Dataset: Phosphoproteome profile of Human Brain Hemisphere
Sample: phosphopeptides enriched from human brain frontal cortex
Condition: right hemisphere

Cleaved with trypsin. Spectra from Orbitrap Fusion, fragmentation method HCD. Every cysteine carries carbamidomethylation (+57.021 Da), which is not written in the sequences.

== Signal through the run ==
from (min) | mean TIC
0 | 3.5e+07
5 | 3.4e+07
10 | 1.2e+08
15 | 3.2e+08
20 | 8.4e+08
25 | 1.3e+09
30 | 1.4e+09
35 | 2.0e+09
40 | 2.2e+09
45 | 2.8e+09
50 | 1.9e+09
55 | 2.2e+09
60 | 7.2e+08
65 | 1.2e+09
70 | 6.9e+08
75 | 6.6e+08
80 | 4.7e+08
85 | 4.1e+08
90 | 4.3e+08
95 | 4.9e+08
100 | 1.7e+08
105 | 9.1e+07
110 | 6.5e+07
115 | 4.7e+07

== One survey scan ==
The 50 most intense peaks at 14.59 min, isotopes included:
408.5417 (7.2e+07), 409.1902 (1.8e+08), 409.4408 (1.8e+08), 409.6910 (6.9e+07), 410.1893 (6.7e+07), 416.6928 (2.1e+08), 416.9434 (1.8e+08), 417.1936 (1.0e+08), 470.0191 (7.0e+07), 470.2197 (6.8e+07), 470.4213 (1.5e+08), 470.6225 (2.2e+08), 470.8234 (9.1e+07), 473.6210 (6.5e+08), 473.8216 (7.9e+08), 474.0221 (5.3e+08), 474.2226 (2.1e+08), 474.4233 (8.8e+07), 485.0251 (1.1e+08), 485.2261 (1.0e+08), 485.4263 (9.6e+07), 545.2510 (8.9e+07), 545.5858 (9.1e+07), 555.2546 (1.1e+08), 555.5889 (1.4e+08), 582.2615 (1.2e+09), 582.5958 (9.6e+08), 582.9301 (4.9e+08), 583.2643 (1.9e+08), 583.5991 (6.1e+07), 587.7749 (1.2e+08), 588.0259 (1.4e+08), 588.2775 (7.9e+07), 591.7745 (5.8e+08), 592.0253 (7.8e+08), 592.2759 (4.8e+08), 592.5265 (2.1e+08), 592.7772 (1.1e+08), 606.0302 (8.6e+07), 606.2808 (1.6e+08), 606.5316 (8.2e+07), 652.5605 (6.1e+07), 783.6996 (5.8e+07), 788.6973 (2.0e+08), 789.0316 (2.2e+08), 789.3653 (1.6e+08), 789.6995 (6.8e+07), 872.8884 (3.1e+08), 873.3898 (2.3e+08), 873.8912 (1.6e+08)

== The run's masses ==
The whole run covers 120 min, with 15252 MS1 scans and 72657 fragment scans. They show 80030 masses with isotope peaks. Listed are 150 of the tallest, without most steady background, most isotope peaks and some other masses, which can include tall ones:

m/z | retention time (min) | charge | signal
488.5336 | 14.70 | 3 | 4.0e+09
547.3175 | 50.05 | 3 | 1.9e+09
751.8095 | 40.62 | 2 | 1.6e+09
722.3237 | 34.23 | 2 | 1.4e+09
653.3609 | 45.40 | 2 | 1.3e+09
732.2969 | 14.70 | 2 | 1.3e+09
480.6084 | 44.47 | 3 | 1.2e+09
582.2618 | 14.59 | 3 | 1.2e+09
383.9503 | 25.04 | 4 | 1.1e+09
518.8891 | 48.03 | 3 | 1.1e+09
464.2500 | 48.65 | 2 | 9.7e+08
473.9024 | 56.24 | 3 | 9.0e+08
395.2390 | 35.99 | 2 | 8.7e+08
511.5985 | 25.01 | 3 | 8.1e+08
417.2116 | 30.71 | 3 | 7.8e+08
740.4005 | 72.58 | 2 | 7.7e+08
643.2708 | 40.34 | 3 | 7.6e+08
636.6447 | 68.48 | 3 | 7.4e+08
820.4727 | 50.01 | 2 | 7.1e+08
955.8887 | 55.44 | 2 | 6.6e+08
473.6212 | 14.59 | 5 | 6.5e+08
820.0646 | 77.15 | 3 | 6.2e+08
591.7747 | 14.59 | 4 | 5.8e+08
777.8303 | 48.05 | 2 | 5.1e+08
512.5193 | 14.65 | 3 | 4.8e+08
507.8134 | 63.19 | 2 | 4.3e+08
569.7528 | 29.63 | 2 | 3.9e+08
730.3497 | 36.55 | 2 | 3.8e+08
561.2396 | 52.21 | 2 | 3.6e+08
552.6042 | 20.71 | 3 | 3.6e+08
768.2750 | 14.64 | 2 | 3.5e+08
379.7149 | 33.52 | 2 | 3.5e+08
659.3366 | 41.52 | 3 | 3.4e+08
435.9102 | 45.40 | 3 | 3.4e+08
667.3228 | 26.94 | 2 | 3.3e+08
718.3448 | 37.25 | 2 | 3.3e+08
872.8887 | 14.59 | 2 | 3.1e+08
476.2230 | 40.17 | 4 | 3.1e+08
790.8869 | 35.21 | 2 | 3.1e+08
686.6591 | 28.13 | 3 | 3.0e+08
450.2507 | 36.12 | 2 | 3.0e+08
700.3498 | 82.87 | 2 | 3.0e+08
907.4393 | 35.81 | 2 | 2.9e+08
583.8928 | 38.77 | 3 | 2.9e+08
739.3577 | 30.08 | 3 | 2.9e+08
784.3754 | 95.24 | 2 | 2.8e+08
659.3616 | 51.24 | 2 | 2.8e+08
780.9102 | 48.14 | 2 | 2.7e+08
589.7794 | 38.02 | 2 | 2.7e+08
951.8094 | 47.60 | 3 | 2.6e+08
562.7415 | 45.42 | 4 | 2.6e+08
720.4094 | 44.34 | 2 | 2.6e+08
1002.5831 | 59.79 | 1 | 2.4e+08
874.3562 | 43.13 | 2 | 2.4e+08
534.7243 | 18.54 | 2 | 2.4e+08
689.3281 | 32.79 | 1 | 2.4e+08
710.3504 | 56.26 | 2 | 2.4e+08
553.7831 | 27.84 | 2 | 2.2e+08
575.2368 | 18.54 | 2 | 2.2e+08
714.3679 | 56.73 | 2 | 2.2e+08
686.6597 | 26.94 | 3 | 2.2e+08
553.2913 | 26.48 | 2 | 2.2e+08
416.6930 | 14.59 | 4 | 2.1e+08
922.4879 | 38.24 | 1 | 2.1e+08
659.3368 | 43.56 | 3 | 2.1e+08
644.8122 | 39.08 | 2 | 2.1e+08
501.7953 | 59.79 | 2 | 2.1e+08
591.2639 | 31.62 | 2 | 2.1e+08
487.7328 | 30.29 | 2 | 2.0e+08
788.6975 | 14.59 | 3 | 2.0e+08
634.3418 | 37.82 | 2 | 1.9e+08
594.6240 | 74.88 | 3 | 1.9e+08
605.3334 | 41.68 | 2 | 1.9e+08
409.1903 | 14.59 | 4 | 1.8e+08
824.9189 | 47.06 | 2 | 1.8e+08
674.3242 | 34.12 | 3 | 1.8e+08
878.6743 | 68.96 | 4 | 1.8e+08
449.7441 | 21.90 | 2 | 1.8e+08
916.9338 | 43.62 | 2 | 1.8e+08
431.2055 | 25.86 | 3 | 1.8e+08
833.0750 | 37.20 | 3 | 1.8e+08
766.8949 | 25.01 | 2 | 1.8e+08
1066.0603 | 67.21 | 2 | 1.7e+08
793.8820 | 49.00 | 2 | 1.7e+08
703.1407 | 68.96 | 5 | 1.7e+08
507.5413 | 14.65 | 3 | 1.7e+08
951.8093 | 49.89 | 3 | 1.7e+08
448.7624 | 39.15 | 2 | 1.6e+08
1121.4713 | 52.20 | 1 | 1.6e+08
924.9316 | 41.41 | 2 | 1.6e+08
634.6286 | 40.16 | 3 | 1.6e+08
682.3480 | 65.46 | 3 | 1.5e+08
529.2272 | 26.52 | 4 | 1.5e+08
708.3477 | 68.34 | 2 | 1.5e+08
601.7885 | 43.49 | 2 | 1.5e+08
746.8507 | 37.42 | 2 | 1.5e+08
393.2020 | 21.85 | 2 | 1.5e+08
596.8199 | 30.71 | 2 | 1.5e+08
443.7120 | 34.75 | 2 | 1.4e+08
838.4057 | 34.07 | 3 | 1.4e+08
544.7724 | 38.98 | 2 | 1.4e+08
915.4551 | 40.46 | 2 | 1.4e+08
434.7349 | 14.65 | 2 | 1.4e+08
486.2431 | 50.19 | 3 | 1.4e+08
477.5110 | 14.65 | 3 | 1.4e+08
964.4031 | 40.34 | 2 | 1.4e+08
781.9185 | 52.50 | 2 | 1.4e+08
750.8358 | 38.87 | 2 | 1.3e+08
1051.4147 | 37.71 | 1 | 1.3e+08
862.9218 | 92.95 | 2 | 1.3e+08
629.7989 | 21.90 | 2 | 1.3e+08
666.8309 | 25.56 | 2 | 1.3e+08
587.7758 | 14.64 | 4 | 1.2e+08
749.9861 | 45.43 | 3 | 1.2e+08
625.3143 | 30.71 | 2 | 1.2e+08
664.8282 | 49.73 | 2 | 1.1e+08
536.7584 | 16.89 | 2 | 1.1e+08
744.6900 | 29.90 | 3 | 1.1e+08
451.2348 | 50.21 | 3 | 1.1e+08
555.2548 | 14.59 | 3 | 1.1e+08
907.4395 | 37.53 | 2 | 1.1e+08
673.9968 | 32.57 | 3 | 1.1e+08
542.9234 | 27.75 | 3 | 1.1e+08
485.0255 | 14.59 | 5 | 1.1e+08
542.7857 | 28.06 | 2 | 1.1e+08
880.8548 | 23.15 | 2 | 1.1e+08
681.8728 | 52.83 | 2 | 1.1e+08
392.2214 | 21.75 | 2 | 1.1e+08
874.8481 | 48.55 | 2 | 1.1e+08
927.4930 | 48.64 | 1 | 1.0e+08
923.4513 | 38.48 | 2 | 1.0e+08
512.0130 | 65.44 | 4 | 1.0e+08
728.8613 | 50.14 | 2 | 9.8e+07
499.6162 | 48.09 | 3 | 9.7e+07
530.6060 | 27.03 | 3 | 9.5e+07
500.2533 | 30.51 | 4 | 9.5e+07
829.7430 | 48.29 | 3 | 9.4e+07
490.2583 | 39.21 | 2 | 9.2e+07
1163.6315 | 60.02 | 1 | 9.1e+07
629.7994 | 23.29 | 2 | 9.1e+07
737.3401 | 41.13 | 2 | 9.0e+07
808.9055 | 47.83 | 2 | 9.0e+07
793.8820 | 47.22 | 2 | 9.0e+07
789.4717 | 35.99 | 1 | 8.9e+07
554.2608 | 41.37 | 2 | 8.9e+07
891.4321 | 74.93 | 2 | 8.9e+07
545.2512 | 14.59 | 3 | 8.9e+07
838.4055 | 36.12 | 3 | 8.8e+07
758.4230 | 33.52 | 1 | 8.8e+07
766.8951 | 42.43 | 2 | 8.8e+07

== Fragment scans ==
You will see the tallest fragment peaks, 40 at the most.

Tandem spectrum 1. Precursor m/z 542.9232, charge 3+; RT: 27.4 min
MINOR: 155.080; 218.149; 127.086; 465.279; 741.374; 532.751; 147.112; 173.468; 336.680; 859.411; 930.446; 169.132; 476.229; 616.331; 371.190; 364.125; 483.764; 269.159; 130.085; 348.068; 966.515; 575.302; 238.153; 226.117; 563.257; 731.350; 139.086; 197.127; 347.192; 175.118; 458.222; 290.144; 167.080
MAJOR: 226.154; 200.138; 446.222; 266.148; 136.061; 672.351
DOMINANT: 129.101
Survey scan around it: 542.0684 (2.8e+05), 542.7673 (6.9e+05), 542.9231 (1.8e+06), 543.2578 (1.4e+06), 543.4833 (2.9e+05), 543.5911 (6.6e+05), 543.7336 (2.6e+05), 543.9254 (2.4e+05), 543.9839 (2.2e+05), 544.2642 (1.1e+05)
Peptide: AKS(+79.97)PVPKS(+79.97)PVEEAK
Confidence in the match: high, 99%
Protein: Neurofilament medium polypeptide (NEFM, P07197)
Peak assignments: 147.112 -> y1, 218.149 -> y2, 347.192 -> y3, 476.229 -> y4, 575.302 -> y5, 672.351 -> y6, 336.680 -> y6 2+, 532.751 -> y9 2+, 200.138 -> b2, 563.257 -> b5, 129.101 -> y1-H2O, 130.085 -> y1-NH3, 458.222 -> y4-H2O, 741.374 -> y7-H3PO4, 371.190 -> y7-H3PO4 2+, 966.515 -> y9-H3PO4, 483.764 -> y9-H3PO4 2+, 269.159 -> b3-H3PO4, 465.279 -> b5-H3PO4, 169.132 -> int(PV-CO), 197.127 -> int(PV), 226.154 -> int(PK), 364.125 -> int(S(+79.97)PV)

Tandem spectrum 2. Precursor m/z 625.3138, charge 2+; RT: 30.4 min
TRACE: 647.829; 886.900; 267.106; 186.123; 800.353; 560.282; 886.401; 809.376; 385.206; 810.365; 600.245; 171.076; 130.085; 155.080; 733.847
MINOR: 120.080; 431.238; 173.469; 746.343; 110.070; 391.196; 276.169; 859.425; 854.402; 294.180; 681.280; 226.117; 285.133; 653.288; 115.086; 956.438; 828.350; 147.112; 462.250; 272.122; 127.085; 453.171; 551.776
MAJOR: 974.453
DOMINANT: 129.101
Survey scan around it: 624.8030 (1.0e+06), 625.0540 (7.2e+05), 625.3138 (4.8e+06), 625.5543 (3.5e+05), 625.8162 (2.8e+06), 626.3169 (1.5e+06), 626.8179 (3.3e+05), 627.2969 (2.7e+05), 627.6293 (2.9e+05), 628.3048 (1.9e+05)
Peptide: FKDLGEEHFK
Confidence in the match: high, 99%
Protein: Albumin (ALB, P02769, Bos taurus), a common contaminant
Peak assignments: 147.112 -> y1, 294.180 -> y2, 431.238 -> y3, 560.282 -> y4, 746.343 -> y6, 859.425 -> y7, 974.453 -> y8, 551.776 -> y9 2+, 276.169 -> b2, 391.196 -> b3, 956.438 -> b8, 129.101 -> y1-H2O, 130.085 -> y1-NH3, 267.106 -> int(EH), 285.133 -> int(HF), 453.171 -> int(GEEH), 110.070 -> imm(H), 120.080 -> imm(F)

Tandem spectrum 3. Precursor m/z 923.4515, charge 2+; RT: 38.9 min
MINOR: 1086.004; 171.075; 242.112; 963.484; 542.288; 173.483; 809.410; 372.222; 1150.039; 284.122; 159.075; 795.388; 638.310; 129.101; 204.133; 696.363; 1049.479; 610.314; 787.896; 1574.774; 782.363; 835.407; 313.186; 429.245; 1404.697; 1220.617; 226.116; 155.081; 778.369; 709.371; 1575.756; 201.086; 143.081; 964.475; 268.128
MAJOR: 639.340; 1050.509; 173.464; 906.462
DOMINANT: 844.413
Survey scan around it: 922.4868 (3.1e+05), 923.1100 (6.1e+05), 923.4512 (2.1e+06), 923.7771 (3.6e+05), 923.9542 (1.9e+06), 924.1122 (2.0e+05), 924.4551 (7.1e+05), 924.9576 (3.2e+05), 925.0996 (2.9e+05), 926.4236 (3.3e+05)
Peptide: TGP(+15.99)P(+15.99)GPSGISGPP(+15.99)GPP(+15.99)GPAGK
Confidence in the match: medium, 75%
Alternative assignments: something else (very low, 25%)
Protein: Collagen alpha-2(I) chain (COL1A2, P08123), if the peptide is right
Peak assignments: 204.133 -> y2, 372.222 -> y4, 429.245 -> y5, 542.288 -> y6, 639.340 -> y7, 696.363 -> y8, 809.410 -> y9, 906.462 -> y10, 963.484 -> y11, 1050.509 -> y12, 1220.617 -> y14, 1404.697 -> y16, 1574.774 -> y18, 787.896 -> y18 2+, 844.413 -> y19 2+, 159.075 -> b2, 129.101 -> y1-H2O, 835.407 -> y19-H2O 2+, 778.369 -> b9-H2O, 143.081 -> int(GP(+15.99)-CO), 155.081 -> int(GP), 171.075 -> int(GP(+15.99)), 226.116 -> int(GPA), 242.112 -> int(GPS), 268.128 -> int(P(+15.99)GP), 284.122 -> int(GP(+15.99)P(+15.99))

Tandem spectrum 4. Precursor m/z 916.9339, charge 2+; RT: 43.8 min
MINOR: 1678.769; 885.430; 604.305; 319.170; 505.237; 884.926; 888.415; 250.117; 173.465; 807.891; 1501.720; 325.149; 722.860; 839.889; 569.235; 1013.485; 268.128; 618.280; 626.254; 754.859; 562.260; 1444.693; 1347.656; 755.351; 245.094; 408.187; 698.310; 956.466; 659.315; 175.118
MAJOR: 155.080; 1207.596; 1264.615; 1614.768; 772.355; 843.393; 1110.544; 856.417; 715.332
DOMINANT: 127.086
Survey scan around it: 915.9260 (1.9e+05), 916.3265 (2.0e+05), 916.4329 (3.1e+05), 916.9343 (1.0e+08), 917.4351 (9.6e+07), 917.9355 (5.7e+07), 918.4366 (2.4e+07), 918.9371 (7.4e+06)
Peptide: GPP(+15.99)GPM(+15.99)GPPGLAGPP(+15.99)GESGR
Confidence in the match: low, 50%
Alternative assignments: GPP(+15.99)GP(+15.99)MGPPGLAGPP(+15.99)GESGR (very low, 35%)
Protein: Collagen alpha-1(I) chain (COL1A1, P02452)
Peak assignments, assuming the first: 175.118 -> y1, 319.170 -> y3, 505.237 -> y5, 618.280 -> y6, 715.332 -> y7, 772.355 -> y8, 843.393 -> y9, 956.466 -> y10, 1013.485 -> y11, 1110.544 -> y12, 1207.596 -> y13, 604.305 -> y13 2+, 1264.615 -> y14, 754.859 -> y16 2+, 1678.769 -> y18, 839.889 -> y18 2+, 888.415 -> y19 2+, 155.080 -> b2, 268.128 -> b3, 325.149 -> b4, 569.235 -> b6, 626.254 -> b7, 698.310 -> y7-NH3, 1347.656 -> y15-CH4SO, 722.860 -> y16-CH4SO 2+, 1501.720 -> y17-CH4SO, 1614.768 -> y18-CH4SO, 807.891 -> y18-CH4SO 2+, 856.417 -> y19-CH4SO 2+, 250.117 -> b3-H2O, 562.260 -> b7-CH4SO, 127.086 -> a2, 884.926 -> precursor-CH4SO 2+, 245.094 -> int(PM(+15.99)), 885.430 -> precursor-CH4SO 2+ isotope

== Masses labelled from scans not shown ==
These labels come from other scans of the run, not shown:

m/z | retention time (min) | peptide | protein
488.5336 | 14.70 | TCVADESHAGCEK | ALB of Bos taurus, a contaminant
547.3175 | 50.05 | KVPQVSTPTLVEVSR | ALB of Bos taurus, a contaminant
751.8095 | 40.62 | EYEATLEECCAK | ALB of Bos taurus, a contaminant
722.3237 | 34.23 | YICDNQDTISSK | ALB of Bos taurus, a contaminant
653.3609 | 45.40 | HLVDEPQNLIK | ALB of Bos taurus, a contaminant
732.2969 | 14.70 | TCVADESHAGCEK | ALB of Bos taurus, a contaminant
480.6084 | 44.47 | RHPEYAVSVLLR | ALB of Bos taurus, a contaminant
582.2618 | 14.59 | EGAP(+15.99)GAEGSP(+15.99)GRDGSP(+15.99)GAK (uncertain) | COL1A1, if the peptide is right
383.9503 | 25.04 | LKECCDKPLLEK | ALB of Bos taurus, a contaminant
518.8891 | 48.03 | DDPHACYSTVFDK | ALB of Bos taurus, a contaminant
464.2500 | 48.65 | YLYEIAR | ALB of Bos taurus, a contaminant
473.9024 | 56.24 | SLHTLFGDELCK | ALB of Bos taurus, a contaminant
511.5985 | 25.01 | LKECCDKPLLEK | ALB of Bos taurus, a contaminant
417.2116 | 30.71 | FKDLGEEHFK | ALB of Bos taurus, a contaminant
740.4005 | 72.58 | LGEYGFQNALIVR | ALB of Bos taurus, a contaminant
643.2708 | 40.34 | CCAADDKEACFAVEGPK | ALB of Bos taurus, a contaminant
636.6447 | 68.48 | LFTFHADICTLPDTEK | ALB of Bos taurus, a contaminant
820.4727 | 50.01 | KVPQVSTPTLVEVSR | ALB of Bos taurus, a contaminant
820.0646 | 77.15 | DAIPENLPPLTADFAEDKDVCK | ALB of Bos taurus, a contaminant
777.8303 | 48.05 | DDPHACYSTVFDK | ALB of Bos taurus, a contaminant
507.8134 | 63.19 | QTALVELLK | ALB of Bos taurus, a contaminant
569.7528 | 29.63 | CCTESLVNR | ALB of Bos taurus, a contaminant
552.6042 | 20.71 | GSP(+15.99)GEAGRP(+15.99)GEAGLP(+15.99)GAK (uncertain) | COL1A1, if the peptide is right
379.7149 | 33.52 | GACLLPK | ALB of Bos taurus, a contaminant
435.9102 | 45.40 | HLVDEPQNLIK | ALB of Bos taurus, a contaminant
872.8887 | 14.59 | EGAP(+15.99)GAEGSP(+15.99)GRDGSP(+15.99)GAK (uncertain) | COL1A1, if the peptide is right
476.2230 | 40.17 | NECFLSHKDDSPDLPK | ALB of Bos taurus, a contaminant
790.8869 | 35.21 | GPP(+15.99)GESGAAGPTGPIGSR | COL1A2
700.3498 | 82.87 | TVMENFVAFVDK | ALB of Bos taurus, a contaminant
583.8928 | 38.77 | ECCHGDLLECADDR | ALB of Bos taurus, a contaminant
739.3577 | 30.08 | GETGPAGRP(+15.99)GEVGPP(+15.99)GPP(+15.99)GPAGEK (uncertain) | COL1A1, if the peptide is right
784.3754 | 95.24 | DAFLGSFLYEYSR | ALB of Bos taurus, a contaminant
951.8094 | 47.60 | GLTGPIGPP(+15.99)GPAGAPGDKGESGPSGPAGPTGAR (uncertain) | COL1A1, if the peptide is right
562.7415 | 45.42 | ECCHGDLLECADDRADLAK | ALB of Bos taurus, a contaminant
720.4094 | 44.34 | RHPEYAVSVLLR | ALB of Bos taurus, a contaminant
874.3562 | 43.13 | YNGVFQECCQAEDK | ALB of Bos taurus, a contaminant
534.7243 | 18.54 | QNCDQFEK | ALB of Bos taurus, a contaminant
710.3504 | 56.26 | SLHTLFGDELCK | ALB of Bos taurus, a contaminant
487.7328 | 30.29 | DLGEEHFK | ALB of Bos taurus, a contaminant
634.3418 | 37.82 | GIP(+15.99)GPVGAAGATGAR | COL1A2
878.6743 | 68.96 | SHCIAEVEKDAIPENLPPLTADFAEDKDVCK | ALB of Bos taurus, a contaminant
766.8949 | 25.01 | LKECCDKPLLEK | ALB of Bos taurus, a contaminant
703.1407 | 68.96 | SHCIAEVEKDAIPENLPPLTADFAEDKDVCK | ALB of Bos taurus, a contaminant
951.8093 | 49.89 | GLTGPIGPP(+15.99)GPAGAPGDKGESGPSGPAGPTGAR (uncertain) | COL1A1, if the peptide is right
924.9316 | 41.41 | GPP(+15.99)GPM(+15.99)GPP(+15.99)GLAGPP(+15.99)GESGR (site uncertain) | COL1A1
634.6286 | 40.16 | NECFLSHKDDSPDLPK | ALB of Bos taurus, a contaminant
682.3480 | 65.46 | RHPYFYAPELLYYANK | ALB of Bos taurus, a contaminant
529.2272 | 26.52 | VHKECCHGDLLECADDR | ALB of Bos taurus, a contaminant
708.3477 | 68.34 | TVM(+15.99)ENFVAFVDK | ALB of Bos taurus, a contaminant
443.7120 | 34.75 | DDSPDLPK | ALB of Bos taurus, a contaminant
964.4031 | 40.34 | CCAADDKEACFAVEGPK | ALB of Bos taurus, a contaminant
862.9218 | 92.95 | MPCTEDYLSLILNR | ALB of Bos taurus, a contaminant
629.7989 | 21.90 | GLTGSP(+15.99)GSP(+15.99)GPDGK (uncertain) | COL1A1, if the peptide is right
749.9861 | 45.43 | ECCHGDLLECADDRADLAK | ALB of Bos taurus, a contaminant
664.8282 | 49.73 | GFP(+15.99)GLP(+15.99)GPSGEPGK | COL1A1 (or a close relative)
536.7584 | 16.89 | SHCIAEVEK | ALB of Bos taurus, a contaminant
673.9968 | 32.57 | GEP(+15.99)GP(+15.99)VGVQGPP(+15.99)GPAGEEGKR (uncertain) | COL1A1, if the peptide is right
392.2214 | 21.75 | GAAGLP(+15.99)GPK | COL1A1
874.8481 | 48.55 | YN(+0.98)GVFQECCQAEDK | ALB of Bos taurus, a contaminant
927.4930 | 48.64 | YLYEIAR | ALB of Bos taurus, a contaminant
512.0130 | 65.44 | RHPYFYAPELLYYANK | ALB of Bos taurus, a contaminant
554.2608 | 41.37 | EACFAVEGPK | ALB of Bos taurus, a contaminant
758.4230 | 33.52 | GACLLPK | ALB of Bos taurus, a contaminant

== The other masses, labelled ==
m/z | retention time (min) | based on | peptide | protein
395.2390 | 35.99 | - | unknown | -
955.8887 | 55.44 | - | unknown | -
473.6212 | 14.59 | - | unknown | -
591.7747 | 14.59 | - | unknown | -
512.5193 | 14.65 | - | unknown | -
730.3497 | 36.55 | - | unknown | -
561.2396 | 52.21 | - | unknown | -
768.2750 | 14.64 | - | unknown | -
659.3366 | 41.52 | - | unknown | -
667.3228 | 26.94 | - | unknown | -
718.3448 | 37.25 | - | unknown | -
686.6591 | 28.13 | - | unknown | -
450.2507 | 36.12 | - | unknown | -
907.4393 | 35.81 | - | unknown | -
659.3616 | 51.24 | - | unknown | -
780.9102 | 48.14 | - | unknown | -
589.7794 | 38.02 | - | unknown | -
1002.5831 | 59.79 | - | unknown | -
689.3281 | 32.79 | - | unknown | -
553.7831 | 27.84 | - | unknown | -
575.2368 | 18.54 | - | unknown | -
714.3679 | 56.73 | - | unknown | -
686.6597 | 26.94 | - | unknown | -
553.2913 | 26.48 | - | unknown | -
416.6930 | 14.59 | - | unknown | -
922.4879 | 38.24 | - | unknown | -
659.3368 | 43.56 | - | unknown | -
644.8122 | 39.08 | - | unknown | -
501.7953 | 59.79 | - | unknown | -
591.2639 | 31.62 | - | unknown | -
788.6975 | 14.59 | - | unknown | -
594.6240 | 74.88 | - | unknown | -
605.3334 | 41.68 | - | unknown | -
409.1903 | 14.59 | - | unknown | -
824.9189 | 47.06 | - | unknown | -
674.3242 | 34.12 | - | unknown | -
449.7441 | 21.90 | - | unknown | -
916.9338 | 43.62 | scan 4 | GPP(+15.99)GPM(+15.99)GPPGLAGPP(+15.99)GESGR (site uncertain) | COL1A1
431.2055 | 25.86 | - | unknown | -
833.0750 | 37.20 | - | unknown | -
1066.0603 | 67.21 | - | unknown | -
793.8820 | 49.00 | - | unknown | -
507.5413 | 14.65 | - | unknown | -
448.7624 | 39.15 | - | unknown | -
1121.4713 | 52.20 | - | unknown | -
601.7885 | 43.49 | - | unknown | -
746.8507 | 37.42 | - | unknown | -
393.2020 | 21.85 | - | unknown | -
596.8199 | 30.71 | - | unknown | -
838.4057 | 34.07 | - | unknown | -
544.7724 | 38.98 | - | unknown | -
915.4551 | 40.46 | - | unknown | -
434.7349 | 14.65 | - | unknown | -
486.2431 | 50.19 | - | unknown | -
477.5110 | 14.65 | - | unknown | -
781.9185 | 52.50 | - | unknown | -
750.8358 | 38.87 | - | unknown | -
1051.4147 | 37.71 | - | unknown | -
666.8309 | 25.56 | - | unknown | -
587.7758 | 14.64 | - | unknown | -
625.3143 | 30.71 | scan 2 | FKDLGEEHFK | ALB of Bos taurus, a contaminant
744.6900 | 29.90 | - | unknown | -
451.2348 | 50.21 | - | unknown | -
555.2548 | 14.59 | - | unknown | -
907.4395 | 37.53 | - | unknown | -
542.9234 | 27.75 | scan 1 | AKS(+79.97)PVPKS(+79.97)PVEEAK | NEFM
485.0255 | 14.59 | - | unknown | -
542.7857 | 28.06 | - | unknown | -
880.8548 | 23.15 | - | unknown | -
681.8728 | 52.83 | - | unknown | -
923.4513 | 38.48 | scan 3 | TGP(+15.99)P(+15.99)GPSGISGPP(+15.99)GPP(+15.99)GPAGK (uncertain) | COL1A2, if the peptide is right
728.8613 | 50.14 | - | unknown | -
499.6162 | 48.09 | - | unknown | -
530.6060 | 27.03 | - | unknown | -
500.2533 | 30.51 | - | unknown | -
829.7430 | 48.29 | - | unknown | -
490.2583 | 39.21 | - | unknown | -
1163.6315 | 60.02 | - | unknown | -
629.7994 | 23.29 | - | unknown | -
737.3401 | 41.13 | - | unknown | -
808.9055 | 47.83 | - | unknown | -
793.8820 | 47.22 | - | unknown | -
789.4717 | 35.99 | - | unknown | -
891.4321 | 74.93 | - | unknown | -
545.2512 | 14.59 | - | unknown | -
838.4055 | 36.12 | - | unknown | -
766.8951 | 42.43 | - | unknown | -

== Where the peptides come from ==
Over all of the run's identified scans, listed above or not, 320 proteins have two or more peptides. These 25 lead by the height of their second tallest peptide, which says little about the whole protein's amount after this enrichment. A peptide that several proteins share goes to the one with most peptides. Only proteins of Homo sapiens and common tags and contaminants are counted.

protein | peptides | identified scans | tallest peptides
Albumin (ALB, P02769, Bos taurus), a common contaminant | 158 | 892 | 4.0e+09 1.9e+09 1.7e+09
Collagen alpha-1(I) chain (COL1A1, P02452) | 40 | 115 | 1.2e+09 3.6e+08 2.9e+08
Collagen alpha-2(I) chain (COL1A2, P08123) | 16 | 34 | 3.1e+08 1.9e+08 1.7e+08
Neurofilament medium polypeptide (NEFM, P07197) | 26 | 51 | 1.1e+08 7.4e+07 4.5e+07
Tubulin alpha-1B chain (TUBA1B, P68363) (or a close relative) | 36 | 130 | 4.4e+07 2.5e+07 1.7e+07
14-3-3 protein gamma (YWHAG, P61981) | 10 | 17 | 5.6e+07 1.6e+07 4.1e+06
Collagen alpha-1(II) chain (COL2A1, P02458) | 3 | 5 | 3.7e+07 1.4e+07 8.6e+05
Glyceraldehyde-3-phosphate dehydrogenase (GAPDH, P04406) | 15 | 98 | 1.8e+07 1.3e+07 4.4e+06
Tubulin beta chain (TUBB, P07437) | 10 | 23 | 1.9e+07 1.1e+07 6.8e+06
Synapsin-1 (SYN1, P17600) | 12 | 19 | 7.6e+07 1.0e+07 1.3e+06
Beta-adducin (ADD2, P35612) | 9 | 13 | 1.2e+07 1.0e+07 8.0e+05
Actin, cytoplasmic 2 (ACTG1, P63261) | 23 | 52 | 1.3e+07 8.7e+06 4.7e+06
Microtubule-associated protein 1A (MAP1A, P78559) | 15 | 27 | 2.9e+07 7.3e+06 4.3e+06
Microtubule-associated protein 1B (MAP1B, P46821) | 31 | 69 | 5.1e+07 6.7e+06 6.7e+06
Albumin (ALB, P02768) | 38 | 54 | 8.2e+06 6.6e+06 5.6e+06
Myelin basic protein (MBP, P02686) | 7 | 9 | 1.2e+07 6.6e+06 3.5e+05
Dihydropyrimidinase-related protein 2 (DPYSL2, Q16555) | 29 | 49 | 2.7e+07 6.5e+06 5.8e+06
V-type proton ATPase catalytic subunit A (ATP6V1A, P38606) | 9 | 11 | 1.2e+07 6.3e+06 2.2e+06
Syntaxin-binding protein 1 (STXBP1, P61764) | 13 | 20 | 9.2e+06 5.8e+06 3.5e+06
Gamma-enolase (ENO2, P09104) | 6 | 9 | 6.1e+06 5.8e+06 2.0e+06
Myc box-dependent-interacting protein 1 (BIN1, O00499) | 7 | 16 | 7.0e+06 5.4e+06 1.1e+06
Sodium/potassium-transporting ATPase subunit alpha-3 (ATP1A3, P13637) | 17 | 36 | 1.5e+07 5.2e+06 4.9e+06
Spectrin alpha chain, non-erythrocytic 1 (SPTAN1, Q13813) | 24 | 29 | 8.8e+06 5.2e+06 2.0e+06
ATP synthase F(1) complex subunit beta, mitochondrial (ATP5F1B, P06576) | 14 | 19 | 1.3e+07 5.2e+06 1.8e+06
Tubulin beta-4A chain (TUBB4A, P04350) | 30 | 43 | 5.6e+06 5.1e+06 4.5e+06